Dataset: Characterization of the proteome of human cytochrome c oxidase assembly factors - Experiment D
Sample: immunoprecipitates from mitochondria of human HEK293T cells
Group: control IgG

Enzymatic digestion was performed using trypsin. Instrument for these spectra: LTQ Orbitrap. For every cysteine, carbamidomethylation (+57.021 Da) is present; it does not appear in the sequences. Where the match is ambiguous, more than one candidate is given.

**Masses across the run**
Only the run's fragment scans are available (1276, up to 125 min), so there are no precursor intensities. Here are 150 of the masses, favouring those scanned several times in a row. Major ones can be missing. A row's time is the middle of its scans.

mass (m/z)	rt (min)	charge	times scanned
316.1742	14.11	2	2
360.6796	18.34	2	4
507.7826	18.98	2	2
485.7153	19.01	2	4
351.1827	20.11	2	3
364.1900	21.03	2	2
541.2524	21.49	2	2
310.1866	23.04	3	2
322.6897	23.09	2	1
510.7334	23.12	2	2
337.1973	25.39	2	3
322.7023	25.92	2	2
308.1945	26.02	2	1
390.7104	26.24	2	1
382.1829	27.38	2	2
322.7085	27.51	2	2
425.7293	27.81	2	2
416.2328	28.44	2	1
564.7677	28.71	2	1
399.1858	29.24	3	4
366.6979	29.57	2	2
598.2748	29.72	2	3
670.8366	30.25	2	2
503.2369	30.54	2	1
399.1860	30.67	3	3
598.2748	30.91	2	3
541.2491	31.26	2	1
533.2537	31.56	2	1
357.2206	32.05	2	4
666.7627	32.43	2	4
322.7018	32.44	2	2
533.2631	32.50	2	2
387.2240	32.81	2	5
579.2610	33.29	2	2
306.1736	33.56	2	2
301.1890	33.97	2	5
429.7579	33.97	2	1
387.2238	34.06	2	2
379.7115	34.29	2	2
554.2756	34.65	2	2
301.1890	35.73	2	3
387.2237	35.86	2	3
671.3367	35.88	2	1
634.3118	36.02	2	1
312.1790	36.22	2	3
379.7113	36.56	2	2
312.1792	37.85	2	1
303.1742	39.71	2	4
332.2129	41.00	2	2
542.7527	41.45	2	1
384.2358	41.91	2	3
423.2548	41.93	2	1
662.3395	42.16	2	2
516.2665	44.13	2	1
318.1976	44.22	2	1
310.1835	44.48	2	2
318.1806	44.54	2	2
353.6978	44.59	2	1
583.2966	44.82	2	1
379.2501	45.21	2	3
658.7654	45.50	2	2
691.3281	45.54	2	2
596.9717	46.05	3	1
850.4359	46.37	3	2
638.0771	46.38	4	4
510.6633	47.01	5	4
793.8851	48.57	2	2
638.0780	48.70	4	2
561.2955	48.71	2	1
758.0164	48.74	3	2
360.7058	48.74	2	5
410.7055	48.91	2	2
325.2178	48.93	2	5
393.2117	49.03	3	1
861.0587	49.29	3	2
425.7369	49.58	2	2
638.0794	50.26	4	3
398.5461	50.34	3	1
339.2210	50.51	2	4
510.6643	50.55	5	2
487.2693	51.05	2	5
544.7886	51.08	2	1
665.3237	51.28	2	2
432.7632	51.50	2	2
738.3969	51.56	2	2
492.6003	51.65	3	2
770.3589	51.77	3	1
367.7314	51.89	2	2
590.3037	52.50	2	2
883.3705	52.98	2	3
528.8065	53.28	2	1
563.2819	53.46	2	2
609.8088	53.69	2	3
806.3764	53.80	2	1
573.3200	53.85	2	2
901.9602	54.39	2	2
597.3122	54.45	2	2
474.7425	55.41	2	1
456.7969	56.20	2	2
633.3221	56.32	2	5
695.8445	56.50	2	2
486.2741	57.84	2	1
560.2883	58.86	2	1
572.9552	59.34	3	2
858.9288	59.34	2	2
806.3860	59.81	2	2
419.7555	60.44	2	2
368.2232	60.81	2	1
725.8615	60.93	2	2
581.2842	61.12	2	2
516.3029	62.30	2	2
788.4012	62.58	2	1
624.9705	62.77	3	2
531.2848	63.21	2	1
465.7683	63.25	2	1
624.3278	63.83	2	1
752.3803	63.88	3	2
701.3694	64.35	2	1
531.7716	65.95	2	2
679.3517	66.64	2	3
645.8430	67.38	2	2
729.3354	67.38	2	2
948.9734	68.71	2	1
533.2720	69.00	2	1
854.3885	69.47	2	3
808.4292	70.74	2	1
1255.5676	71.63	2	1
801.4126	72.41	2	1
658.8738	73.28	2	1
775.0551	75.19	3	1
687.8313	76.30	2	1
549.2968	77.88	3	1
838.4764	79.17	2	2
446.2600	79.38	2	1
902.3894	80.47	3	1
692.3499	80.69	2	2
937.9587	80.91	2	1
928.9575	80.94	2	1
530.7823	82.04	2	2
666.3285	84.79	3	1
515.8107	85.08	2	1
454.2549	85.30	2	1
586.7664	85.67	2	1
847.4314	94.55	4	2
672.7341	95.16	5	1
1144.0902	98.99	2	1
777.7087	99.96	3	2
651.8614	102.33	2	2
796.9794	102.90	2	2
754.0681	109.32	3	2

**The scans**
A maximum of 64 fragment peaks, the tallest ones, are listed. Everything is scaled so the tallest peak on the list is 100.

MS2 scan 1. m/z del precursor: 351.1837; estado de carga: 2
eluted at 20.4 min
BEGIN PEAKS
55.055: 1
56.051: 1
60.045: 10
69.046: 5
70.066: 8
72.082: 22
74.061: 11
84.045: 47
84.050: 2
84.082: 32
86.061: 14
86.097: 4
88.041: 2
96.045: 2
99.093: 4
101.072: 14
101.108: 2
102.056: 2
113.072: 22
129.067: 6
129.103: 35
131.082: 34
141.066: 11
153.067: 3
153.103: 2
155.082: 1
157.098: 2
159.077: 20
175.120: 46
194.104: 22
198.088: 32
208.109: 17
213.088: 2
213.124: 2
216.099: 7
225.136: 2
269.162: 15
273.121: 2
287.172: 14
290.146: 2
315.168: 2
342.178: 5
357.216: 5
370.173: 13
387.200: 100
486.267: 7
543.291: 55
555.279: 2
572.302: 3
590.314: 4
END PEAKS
Peak annotations: 175.120 = y1, 290.146 = y2, 387.200 = y3, 486.267 = y4, 543.291 = y5, 159.077 = b2, 216.099 = b3, 315.168 = b4, 273.121 = y2-NH3, 370.173 = y3-NH3, 141.066 = b2-H2O, 198.088 = b3-H2O, 131.082 = a2, 287.172 = a4, 342.178 = parent-H2O²⁺, 129.103 = internal GV-CO, 157.098 = internal GV, 213.088 = internal PD, 60.045 = immonium S, 70.066 = immonium P, 72.082 = immonium V, 88.041 = immonium D
Ranking:
#1 ASGVPDR | confident
Source protein: Immunoglobulin kappa variable 2D-28 (IGKV2D-28, P01615) (or a close relative)

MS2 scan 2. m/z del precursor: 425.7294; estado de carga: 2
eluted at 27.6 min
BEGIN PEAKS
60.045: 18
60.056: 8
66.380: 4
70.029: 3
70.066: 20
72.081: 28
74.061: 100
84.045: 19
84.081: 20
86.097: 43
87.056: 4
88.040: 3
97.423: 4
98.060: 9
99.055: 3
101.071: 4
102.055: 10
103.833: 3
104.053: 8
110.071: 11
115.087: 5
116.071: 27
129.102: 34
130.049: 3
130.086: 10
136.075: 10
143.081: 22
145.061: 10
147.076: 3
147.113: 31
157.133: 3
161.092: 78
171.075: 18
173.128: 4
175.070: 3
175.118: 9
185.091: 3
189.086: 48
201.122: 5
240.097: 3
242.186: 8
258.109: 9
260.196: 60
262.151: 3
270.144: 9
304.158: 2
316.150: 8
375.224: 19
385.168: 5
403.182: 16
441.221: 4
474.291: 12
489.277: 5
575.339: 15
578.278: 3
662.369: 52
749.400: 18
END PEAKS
Peak annotations: 147.113 = y1, 260.196 = y2, 375.224 = y3, 575.339 = y5, 662.369 = y6, 749.400 = y7, 189.086 = b2, 129.102 = y1-H2O, 130.086 = y1-NH3, 242.186 = y2-H2O, 171.075 = b2-H2O, 258.109 = b3-H2O, 74.061 = a1, 161.092 = a2, 147.076 = internal SS-CO, 173.128 = internal SI-CO, 175.070 = internal SS, 201.122 = internal SI, 316.150 = internal ISD, 403.182 = internal SISD, 60.045 = immonium S, 84.081 = immonium K-NH3, 86.097 = immonium L/I, 88.040 = immonium D
Ranking:
#1 TSSISDLK | confident
Source protein: ALK tyrosine kinase receptor (ALK, Q9UM73)

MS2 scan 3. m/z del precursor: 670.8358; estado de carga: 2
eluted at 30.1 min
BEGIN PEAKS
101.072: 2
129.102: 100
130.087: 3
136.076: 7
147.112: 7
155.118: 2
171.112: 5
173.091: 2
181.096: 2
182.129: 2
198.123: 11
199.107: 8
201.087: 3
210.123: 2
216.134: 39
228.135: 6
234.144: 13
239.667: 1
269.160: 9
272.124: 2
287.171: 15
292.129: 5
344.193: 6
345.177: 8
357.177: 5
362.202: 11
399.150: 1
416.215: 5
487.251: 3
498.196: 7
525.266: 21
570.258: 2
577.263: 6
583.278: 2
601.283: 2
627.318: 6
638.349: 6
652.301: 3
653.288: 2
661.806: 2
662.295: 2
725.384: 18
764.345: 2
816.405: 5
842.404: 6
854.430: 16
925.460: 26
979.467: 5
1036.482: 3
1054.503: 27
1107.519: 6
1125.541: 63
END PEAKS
Peak annotations: 147.112 = y1, 234.144 = y2, 362.202 = y3, 525.266 = y4, 638.349 = y5, 725.384 = y6, 854.430 = y7, 925.460 = y8, 1054.503 = y9, 1125.541 = y10, 627.318 = y11²⁺, 216.134 = b2, 287.171 = b3, 416.215 = b4, 487.251 = b5, 816.405 = b8, 979.467 = b9, 1107.519 = b10, 129.102 = y1-H2O, 130.087 = y1-NH3, 344.193 = y3-H2O, 345.177 = y3-NH3, 1036.482 = y9-H2O, 198.123 = b2-H2O, 199.107 = b2-NH3, 269.160 = b3-H2O, 173.091 = internal AE-CO, 201.087 = internal AE, 272.124 = internal AEA, 292.129 = internal YQ, 101.072 = immonium Q, 136.076 = immonium Y
Ranking:
#1 SKAEAESLYQSK | confident
Source protein: Keratin, type II cytoskeletal 1 (KRT1, P04264) (or a close relative), a common contaminant

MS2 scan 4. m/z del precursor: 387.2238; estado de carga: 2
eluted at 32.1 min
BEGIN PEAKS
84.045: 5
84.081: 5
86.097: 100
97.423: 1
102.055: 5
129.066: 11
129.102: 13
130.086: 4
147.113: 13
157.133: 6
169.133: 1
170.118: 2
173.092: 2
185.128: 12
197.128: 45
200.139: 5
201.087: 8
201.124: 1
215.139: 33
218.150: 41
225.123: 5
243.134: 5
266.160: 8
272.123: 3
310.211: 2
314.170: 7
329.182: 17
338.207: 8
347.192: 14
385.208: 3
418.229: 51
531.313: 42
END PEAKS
Peak annotations: 147.113 = y1, 218.150 = y2, 347.192 = y3, 418.229 = y4, 531.313 = y5, 266.160 = y5²⁺, 243.134 = b2, 129.102 = y1-H2O, 130.086 = y1-NH3, 200.139 = y2-H2O, 201.124 = y2-NH3, 329.182 = y3-H2O, 225.123 = b2-H2O, 338.207 = b3-H2O, 102.055 = a1, 215.139 = a2, 157.133 = internal LA-CO, 173.092 = internal AE-CO, 185.128 = internal LA, 201.087 = internal AE, 272.123 = internal AEA, 314.170 = internal LAE, 385.208 = internal LAEA, 84.045 = immonium E-H2O, 84.081 = immonium K-NH3, 86.097 = immonium L/I
Ranking:
#1 EILAEAK | confident
Source protein: Immunoglobulin G-binding protein A (spa, P38507, Staphylococcus aureus) (or a close relative), a common contaminant

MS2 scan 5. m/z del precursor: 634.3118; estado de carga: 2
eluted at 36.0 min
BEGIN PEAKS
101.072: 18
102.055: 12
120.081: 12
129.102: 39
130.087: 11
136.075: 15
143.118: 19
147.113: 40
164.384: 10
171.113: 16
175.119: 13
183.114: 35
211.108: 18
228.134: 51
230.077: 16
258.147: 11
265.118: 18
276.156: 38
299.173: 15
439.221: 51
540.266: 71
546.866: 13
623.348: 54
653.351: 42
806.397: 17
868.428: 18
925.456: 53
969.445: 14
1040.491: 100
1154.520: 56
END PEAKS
Peak annotations: 147.113 = y1, 276.156 = y2, 439.221 = y3, 540.266 = y4, 653.351 = y5, 925.456 = y8, 1040.491 = y9, 1154.520 = y10, 228.134 = b2, 129.102 = y1-H2O, 130.087 = y1-NH3, 258.147 = y2-H2O, 211.108 = b2-NH3, 230.077 = internal ND, 265.118 = internal TY, 101.072 = immonium Q, 102.055 = immonium E, 136.075 = immonium Y
Ranking:
#1 LNDGSQITYEK | confident
Source protein: Apoptosis-inducing factor 1, mitochondrial (AIFM1, O95831)

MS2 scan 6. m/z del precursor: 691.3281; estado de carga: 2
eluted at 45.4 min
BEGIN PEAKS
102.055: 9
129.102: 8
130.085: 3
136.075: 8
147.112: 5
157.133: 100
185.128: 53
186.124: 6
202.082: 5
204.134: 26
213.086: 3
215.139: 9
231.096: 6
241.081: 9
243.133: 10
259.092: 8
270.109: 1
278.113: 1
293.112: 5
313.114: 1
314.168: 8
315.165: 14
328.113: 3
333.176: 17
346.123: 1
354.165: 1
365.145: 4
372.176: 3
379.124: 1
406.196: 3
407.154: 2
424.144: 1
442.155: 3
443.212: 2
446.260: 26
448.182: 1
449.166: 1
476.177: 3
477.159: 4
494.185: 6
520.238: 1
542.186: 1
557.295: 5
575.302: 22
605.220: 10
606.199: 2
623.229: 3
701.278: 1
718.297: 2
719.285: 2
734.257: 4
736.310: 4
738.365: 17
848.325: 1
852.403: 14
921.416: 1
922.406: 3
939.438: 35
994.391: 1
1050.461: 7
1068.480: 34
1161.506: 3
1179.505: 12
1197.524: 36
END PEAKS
Peak annotations: 147.112 = y1, 204.134 = y2, 333.176 = y3, 446.260 = y4, 575.302 = y5, 738.365 = y6, 852.403 = y7, 939.438 = y8, 1068.480 = y9, 1197.524 = y10, 185.128 = b2, 314.168 = b3, 443.212 = b4, 129.102 = y1-H2O, 130.085 = y1-NH3, 186.124 = y2-H2O, 315.165 = y3-H2O, 557.295 = y5-H2O, 922.406 = y8-NH3, 1050.461 = y9-H2O, 1179.505 = y10-H2O, 157.133 = a2, 202.082 = internal SN, 215.139 = internal LE-CO, 231.096 = internal EE-CO, 241.081 = internal EE-H2O, 243.133 = internal LE, 259.092 = internal EE, 278.113 = internal NY, 293.112 = internal YE, 328.113 = internal EES-H2O, 346.123 = internal EES, 354.165 = internal LEE-H2O, 365.145 = internal SNY, 372.176 = internal LEE, 406.196 = internal YEL, 407.154 = internal NYE, 494.185 = internal ESNY, 520.238 = internal NYEL, 102.055 = immonium E, 136.075 = immonium Y
Ranking:
#1 ALEESNYELEGK | confident
Source protein: Keratin, type I cytoskeletal 10 (KRT10, P13645) (or a close relative), a common contaminant

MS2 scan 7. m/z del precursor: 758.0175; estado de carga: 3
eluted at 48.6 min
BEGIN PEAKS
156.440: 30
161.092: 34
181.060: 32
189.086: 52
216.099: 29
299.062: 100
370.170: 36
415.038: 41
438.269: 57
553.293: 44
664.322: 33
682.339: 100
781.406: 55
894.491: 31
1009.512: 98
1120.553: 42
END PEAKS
Peak annotations: 438.269 = y3, 553.293 = y4, 682.339 = y5, 781.406 = y6, 894.491 = y7, 1009.512 = y8, 189.086 = b2, 664.322 = y5-H2O, 1120.553 = y9-NH3, 161.092 = a2, 216.099 = internal SQ
Ranking:
#1 TSQNSELNNM(ox)QDLVEDYKK | fairly confident
Source protein: Keratin, type II cytoskeletal 2 epidermal (KRT2, P35908) (or a close relative), a common contaminant

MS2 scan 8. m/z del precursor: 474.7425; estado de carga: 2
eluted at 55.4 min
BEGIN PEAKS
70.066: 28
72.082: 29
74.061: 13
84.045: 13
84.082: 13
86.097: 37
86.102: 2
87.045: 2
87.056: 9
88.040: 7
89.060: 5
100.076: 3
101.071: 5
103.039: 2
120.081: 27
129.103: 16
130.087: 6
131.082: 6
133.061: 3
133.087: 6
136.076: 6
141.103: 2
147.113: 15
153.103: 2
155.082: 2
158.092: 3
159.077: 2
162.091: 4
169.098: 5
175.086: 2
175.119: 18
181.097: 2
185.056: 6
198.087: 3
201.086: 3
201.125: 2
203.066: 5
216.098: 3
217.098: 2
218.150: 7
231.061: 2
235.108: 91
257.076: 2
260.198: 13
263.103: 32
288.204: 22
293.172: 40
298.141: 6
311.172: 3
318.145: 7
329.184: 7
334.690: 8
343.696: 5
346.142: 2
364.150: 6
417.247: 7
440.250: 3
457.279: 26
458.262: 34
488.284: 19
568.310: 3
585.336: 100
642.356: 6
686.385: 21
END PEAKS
Peak annotations: 175.119 = y1, 288.204 = y2, 417.247 = y3, 488.284 = y4, 585.336 = y5, 293.172 = y5²⁺, 686.385 = y6, 343.696 = y6²⁺, 263.103 = b2, 364.150 = b3, 158.092 = y1-NH3, 568.310 = y5-NH3, 334.690 = y6-H2O²⁺, 346.142 = b3-H2O, 88.040 = a1, 235.108 = a2, 141.103 = internal PA-CO, 169.098 = internal PA, 201.086 = internal AE, 298.141 = internal PAE, 70.066 = immonium P, 74.061 = immonium T, 84.045 = immonium E-H2O, 86.097 = immonium L/I, 120.081 = immonium F
Ranking:
#1 DFTPAELR | confident
Source protein: Membrane-associated progesterone receptor component 1 (PGRMC1, O00264)

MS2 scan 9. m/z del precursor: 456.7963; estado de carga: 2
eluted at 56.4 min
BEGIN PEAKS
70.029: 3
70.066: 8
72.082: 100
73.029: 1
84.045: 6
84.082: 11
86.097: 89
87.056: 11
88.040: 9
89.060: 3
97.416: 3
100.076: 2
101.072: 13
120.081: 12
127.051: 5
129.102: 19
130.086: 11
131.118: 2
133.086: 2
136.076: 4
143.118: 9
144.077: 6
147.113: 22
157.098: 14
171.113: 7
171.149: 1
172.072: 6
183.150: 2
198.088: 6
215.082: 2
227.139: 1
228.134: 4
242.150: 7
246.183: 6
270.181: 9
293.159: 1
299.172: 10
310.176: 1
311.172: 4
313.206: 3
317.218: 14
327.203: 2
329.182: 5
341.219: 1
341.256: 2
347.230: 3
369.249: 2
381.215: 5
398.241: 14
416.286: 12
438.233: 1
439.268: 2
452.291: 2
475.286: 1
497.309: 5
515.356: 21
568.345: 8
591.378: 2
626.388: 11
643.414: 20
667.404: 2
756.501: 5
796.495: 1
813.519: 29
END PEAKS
Peak annotations: 147.113 = y1, 246.183 = y2, 317.218 = y3, 416.286 = y4, 515.356 = y5, 643.414 = y6, 756.501 = y7, 813.519 = y8, 157.098 = b2, 270.181 = b3, 398.241 = b4, 497.309 = b5, 130.086 = y1-NH3, 626.388 = y6-NH3, 796.495 = y8-NH3, 381.215 = b4-NH3, 129.102 = a2, 143.118 = internal GL-CO, 171.113 = internal GL, 228.134 = internal QV, 242.150 = internal LQ, 299.172 = internal GLQ, 327.203 = internal QVV, 341.219 = internal LQV, 369.249 = internal VVAV, 72.082 = immonium V, 84.045 = immonium Q-NH3, 84.082 = immonium K-NH3, 86.097 = immonium L/I, 101.072 = immonium Q
Ranking:
#1 VGLQVVAVK | confident
Source protein: 60 kDa heat shock protein, mitochondrial (HSPD1, P10809)

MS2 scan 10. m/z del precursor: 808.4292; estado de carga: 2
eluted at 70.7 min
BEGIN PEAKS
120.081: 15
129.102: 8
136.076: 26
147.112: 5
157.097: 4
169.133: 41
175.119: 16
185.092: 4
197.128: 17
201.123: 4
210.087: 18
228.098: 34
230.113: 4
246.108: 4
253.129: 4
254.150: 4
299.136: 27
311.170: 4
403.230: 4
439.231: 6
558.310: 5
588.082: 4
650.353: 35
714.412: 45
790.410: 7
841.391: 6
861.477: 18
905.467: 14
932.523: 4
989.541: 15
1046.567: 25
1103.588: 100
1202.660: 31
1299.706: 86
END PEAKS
Peak annotations: 175.119 = y1, 403.230 = y3, 714.412 = y6, 861.477 = y7, 932.523 = y8, 989.541 = y9, 1046.567 = y10, 1103.588 = y11, 1202.660 = y12, 1299.706 = y13, 650.353 = y13²⁺, 246.108 = b3, 228.098 = b3-H2O, 299.136 = b4-H2O, 129.102 = internal VG-CO, 157.097 = internal VG, 169.133 = internal PV-CO, 197.128 = internal PV, 254.150 = internal PVG, 311.170 = internal PVGG, 439.231 = internal PVGGGA, 120.081 = immonium F
Ranking:
#1 GSTAPVGGGAFPTIVER | confident
Source protein: Protein disulfide-isomerase A6 (PDIA6, Q15084)

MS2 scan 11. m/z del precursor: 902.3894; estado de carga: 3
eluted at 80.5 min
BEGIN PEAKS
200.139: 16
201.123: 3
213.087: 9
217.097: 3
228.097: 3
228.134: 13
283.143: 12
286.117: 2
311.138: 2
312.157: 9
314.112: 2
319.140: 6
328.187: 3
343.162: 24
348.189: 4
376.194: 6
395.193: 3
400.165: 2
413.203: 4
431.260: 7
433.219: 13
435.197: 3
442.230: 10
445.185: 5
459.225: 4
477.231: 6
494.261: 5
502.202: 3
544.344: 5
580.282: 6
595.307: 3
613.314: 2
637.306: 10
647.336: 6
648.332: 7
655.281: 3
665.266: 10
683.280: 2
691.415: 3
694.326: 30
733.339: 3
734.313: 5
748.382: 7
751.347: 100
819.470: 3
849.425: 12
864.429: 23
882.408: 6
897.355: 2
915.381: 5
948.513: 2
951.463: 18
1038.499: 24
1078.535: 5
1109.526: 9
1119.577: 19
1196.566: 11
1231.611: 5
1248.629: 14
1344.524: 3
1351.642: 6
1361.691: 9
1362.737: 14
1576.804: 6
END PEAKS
Peak annotations: 376.194 = y4, 433.219 = y5, 580.282 = y6, 637.306 = y7, 694.326 = y8, 751.347 = y9, 864.429 = y10, 951.463 = y11, 1038.499 = y12, 1109.526 = y13, 1196.566 = y14, 683.280 = b8, 733.339 = y9-H2O, 734.313 = y9-NH3, 445.185 = b6-H2O, 502.202 = b7-H2O, 665.266 = b8-H2O, 1344.524 = b17-H2O, 655.281 = a8, 201.123 = internal SL, 228.134 = internal LGG, 319.140 = internal GGGF
Ranking:
#1 GGGGSFGYSYGGGSGGGFSASSLGGGFGGGSR | fairly confident
Source protein: Keratin, type I cytoskeletal 9 (KRT9, P35527) (or a close relative), a common contaminant

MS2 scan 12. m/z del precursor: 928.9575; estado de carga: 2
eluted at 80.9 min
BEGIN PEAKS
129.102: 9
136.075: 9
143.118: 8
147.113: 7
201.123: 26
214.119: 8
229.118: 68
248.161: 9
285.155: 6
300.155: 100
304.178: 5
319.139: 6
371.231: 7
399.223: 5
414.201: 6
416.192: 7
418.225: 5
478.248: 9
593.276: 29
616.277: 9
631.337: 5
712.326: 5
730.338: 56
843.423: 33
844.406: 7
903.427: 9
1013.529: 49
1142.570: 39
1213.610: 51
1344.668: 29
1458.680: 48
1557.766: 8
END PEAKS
Peak annotations: 147.113 = y1, 248.161 = y2, 478.248 = y4, 593.276 = y5, 730.338 = y6, 843.423 = y7, 1013.529 = y9, 1142.570 = y10, 1213.610 = y11, 1344.668 = y12, 1458.680 = y13, 1557.766 = y14, 229.118 = b2, 300.155 = b3, 399.223 = b4, 129.102 = y1-H2O, 712.326 = y6-H2O, 201.123 = a2, 371.231 = a4, 214.119 = internal VN, 285.155 = internal AVN, 414.201 = internal EAVN
Ranking:
#1 VEAVNMAEGIIHDTETK | confident
Source protein: Stress-70 protein, mitochondrial (HSPA9, P38646)

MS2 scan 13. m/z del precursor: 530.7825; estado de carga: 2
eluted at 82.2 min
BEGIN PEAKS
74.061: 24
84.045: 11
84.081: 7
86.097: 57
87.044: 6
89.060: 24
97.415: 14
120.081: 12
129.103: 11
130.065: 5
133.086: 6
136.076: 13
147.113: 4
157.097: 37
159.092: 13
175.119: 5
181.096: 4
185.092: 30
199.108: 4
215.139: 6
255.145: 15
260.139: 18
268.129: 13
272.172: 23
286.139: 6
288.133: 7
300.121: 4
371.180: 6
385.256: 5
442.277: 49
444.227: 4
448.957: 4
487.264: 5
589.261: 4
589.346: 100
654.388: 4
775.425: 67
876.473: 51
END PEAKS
Peak annotations: 175.119 = y1, 272.172 = y2, 385.256 = y3, 442.277 = y4, 589.346 = y5, 775.425 = y6, 876.473 = y7, 487.264 = y8²⁺, 185.092 = b2, 286.139 = b3, 255.145 = y2-NH3, 268.129 = b3-H2O, 157.097 = a2, 181.096 = internal PT-H2O, 199.108 = internal PT, 260.139 = internal TW-CO, 288.133 = internal TW, 74.061 = immonium T, 86.097 = immonium L/I, 120.081 = immonium F, 159.092 = immonium W
Ranking:
#1 SPTWFGIPR | confident
Source protein: General transcription factor II-I (GTF2I, P78347)

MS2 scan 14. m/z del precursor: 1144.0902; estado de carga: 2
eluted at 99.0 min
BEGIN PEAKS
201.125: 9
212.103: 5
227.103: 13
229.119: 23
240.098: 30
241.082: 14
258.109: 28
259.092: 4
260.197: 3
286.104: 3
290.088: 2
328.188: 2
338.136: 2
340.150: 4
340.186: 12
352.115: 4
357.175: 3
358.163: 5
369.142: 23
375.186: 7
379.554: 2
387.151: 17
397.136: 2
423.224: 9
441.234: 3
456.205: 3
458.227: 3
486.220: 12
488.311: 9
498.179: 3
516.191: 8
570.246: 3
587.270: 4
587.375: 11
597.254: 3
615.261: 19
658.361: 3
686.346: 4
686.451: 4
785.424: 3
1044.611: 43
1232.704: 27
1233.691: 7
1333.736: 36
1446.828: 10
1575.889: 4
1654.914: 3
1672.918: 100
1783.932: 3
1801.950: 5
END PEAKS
Peak annotations: 260.197 = y2, 488.311 = y4, 587.375 = y5, 686.451 = y6, 1044.611 = y9, 1232.704 = y11, 1333.736 = y12, 1446.828 = y13, 1575.889 = y14, 1672.918 = y15, 1801.950 = y16, 229.119 = b2, 358.163 = b3, 486.220 = b4, 615.261 = b5, 658.361 = y12-H2O²⁺, 1654.914 = y15-H2O, 1783.932 = y16-H2O, 340.150 = b3-H2O, 597.254 = b5-H2O, 201.125 = a2, 458.227 = a4, 587.270 = a5, 212.103 = internal PN, 227.103 = internal EP, 240.098 = internal EQ-H2O, 241.082 = internal EE-H2O, 258.109 = internal EQ, 259.092 = internal EE, 328.188 = internal VVE, 340.186 = internal PEL, 369.142 = internal EEQ-H2O, 387.151 = internal EEQ, 441.234 = internal PELT, 516.191 = internal EEQE
Ranking:
#1 VEEQEPELTSTPNFVVEVIK | confident
Source protein: Complement component 1 Q subcomponent-binding protein, mitochondrial (C1QBP, Q07021)

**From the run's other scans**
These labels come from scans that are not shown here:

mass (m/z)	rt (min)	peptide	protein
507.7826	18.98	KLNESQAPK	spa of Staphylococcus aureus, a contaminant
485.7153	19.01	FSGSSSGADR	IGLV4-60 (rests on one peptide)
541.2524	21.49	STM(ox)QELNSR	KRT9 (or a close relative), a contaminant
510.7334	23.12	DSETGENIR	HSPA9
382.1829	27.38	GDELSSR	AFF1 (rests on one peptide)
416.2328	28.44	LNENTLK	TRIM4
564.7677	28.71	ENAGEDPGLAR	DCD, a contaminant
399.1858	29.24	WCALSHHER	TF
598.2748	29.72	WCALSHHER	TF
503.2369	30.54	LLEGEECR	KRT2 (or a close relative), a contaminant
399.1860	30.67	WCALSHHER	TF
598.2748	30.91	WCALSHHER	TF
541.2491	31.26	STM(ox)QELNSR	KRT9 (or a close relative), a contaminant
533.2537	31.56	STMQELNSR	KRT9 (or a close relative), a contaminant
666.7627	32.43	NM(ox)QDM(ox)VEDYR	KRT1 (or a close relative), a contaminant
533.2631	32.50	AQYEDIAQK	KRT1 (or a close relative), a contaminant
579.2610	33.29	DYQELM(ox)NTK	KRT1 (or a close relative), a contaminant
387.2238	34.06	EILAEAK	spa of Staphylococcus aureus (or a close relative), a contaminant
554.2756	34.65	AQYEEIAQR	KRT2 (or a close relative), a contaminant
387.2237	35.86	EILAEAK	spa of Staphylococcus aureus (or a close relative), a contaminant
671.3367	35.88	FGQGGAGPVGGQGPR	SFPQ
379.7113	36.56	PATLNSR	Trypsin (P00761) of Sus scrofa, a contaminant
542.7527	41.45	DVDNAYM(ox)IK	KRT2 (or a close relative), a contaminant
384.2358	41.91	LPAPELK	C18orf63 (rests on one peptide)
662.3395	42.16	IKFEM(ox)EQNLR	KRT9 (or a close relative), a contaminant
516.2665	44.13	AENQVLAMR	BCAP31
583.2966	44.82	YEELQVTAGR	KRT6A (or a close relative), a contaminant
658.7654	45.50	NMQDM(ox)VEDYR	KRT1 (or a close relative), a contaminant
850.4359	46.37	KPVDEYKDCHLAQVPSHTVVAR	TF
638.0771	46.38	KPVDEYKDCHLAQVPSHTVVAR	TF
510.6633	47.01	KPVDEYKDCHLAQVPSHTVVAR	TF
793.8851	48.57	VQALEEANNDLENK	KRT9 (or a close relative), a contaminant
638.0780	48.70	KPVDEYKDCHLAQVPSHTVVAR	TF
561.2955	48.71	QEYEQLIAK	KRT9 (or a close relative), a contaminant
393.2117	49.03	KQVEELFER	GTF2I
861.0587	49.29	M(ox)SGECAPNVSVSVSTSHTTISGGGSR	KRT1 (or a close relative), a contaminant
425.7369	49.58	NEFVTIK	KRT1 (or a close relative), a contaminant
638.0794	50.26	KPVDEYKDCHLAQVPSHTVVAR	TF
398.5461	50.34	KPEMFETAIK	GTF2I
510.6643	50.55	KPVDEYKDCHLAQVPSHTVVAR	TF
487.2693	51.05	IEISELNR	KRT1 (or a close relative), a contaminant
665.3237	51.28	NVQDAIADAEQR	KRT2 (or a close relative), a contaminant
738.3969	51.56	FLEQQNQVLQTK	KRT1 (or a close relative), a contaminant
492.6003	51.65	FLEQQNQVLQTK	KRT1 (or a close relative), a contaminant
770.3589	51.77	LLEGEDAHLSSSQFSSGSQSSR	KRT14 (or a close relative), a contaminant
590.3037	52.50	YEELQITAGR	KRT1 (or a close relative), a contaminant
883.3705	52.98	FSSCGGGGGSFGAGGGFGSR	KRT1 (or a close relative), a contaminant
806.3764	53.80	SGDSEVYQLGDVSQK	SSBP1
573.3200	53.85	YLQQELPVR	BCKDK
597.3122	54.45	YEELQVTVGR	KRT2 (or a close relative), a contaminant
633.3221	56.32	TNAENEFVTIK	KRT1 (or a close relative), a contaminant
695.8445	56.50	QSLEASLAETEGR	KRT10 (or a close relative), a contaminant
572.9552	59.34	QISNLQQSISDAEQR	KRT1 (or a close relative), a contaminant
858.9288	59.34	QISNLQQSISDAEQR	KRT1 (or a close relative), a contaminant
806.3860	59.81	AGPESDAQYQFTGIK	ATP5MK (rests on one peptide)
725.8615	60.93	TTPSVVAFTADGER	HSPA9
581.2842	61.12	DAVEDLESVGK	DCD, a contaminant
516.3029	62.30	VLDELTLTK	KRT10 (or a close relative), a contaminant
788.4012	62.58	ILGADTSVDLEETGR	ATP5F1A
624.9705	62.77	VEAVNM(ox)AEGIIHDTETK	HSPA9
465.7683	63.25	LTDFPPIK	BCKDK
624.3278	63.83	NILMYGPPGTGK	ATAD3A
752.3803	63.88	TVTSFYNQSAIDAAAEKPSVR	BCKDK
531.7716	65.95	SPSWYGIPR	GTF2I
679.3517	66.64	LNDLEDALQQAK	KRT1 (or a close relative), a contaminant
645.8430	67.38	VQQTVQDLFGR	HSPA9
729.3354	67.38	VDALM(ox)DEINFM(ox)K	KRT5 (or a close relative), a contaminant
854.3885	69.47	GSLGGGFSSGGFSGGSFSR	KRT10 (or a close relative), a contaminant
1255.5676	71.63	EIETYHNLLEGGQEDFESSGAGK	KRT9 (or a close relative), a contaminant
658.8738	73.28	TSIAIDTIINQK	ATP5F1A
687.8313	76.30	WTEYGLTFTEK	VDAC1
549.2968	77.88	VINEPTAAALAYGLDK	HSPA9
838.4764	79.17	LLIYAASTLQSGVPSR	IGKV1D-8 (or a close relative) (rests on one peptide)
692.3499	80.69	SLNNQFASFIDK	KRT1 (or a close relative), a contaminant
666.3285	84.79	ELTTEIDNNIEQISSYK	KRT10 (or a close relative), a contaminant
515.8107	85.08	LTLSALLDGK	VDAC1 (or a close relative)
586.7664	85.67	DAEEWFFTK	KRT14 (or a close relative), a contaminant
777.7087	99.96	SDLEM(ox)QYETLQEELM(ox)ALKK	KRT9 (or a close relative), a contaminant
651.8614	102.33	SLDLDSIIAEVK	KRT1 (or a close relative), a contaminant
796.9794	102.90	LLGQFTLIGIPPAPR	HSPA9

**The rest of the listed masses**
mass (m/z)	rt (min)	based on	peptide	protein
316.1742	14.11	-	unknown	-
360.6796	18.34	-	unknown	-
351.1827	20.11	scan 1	ASGVPDR	IGKV2D-28 (or a close relative)
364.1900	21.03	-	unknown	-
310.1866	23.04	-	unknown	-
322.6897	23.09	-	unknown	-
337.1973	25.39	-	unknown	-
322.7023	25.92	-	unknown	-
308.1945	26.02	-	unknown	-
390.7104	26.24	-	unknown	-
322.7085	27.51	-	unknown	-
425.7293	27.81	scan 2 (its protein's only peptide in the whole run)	TSSISDLK	ALK (rests on one peptide)
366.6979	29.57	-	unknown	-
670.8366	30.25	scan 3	SKAEAESLYQSK	KRT1 (or a close relative), a contaminant
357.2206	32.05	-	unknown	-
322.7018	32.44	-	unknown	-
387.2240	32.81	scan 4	EILAEAK	spa of Staphylococcus aureus (or a close relative), a contaminant
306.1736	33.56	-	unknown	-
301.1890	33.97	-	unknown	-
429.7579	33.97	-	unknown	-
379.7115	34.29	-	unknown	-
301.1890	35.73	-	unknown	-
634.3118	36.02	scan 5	LNDGSQITYEK	AIFM1
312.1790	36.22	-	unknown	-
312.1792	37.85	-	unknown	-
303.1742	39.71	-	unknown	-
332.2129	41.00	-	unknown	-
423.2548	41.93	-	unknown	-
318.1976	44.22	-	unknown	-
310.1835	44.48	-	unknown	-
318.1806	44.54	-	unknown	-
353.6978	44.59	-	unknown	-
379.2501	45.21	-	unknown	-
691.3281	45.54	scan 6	ALEESNYELEGK	KRT10 (or a close relative), a contaminant
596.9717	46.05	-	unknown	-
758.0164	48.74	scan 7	TSQNSELNNM(ox)QDLVEDYKK	KRT2 (or a close relative), a contaminant
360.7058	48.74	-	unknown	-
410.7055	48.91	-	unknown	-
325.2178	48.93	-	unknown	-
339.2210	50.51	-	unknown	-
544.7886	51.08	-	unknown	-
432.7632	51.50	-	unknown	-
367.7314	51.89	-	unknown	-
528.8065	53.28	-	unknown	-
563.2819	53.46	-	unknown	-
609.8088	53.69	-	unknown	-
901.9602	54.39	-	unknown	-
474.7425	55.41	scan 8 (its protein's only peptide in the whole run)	DFTPAELR	PGRMC1 (rests on one peptide)
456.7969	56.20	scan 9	VGLQVVAVK	HSPD1
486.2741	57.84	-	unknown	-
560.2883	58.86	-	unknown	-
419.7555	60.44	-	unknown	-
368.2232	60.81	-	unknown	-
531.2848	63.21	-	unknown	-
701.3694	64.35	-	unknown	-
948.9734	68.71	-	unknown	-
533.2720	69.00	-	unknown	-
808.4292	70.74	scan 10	GSTAPVGGGAFPTIVER	PDIA6
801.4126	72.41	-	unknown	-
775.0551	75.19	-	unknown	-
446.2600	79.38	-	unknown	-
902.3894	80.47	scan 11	GGGGSFGYSYGGGSGGGFSASSLGGGFGGGSR	KRT9 (or a close relative), a contaminant
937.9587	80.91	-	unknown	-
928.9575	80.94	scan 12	VEAVNMAEGIIHDTETK	HSPA9
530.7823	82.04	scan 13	SPTWFGIPR	GTF2I
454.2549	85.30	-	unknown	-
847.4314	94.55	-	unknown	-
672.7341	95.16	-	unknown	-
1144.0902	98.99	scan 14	VEEQEPELTSTPNFVVEVIK	C1QBP
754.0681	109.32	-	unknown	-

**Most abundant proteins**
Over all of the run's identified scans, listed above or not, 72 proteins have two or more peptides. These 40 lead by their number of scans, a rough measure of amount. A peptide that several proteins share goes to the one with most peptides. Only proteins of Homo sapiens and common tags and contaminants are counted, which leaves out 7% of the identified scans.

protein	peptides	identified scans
Keratin, type II cytoskeletal 1 (KRT1, P04264), a common contaminant	40	91
Keratin, type I cytoskeletal 10 (KRT10, P13645), a common contaminant	32	54
Keratin, type I cytoskeletal 9 (KRT9, P35527), a common contaminant	25	46
Serotransferrin (TF, P02787)	5	38
Keratin, type II cytoskeletal 2 epidermal (KRT2, P35908), a common contaminant	21	29
Stress-70 protein, mitochondrial (HSPA9, P38646)	19	29
General transcription factor II-I (GTF2I, P78347)	20	25
60 kDa heat shock protein, mitochondrial (HSPD1, P10809)	17	23
Trypsin (P00761, Sus scrofa), a common contaminant	3	20
Immunoglobulin G-binding protein A (spa, P38507, Staphylococcus aureus), a common contaminant	5	17
Branched-chain alpha-ketoacid dehydrogenase kinase (BCKDK, O14874)	7	13
ATPase family AAA domain-containing protein 3A (ATAD3A, Q9NVI7)	11	11
Delta-1-pyrroline-5-carboxylate synthase (ALDH18A1, P54886)	11	11
Keratin, type II cytoskeletal 5 (KRT5, P13647), a common contaminant	10	11
Keratin, type I cytoskeletal 14 (KRT14, P02533), a common contaminant	10	10
ATP synthase F(1) complex subunit alpha, mitochondrial (ATP5F1A, P25705)	10	10
Endoplasmic reticulum chaperone BiP (HSPA5, P11021)	10	10
Splicing factor, proline- and glutamine-rich (SFPQ, P23246)	7	8
Non-selective voltage-gated ion channel VDAC1 (VDAC1, P21796)	6	7
Calnexin (CANX, P27824)	6	7
Apoptosis-inducing factor 1, mitochondrial (AIFM1, O95831)	6	6
Non-selective voltage-gated ion channel VDAC2 (VDAC2, P45880)	6	6
ATP synthase F(1) complex subunit beta, mitochondrial (ATP5F1B, P06576)	5	5
Keratin, type II cuticular Hb4 (KRT84, Q9NSB2), a common contaminant	5	5
Transferrin receptor protein 1 (TFRC, P02786)	5	5
Elongation factor Tu, mitochondrial (TUFM, P49411)	5	5
Pyrroline-5-carboxylate reductase 2 (PYCR2, Q96C36)	5	5
Glutamate dehydrogenase 1, mitochondrial (GLUD1, P00367)	4	5
Serine hydroxymethyltransferase, mitochondrial (SHMT2, P34897)	4	5
Heterogeneous nuclear ribonucleoprotein U (HNRNPU, Q00839)	4	4
ADP/ATP translocase 2 (SLC25A5, P05141)	4	4
Trifunctional enzyme subunit beta, mitochondrial (HADHB, P55084)	4	4
Endoplasmin (HSP90B1, P14625)	4	4
Heat shock protein 75 kDa, mitochondrial (TRAP1, Q12931)	4	4
Albumin (ALB, P02768)	4	4
Leucine-rich PPR motif-containing protein, mitochondrial (LRPPRC, P42704)	4	4
E3 ubiquitin-protein ligase TRIM4 (TRIM4, Q9C037)	4	4
Immunoglobulin kappa variable 2D-28 (IGKV2D-28, P01615) (or a close relative)	2	4
Actin, cytoplasmic 2 (ACTG1, P63261) (or a close relative)	3	3
Complement component 1 Q subcomponent-binding protein, mitochondrial (C1QBP, Q07021)	3	3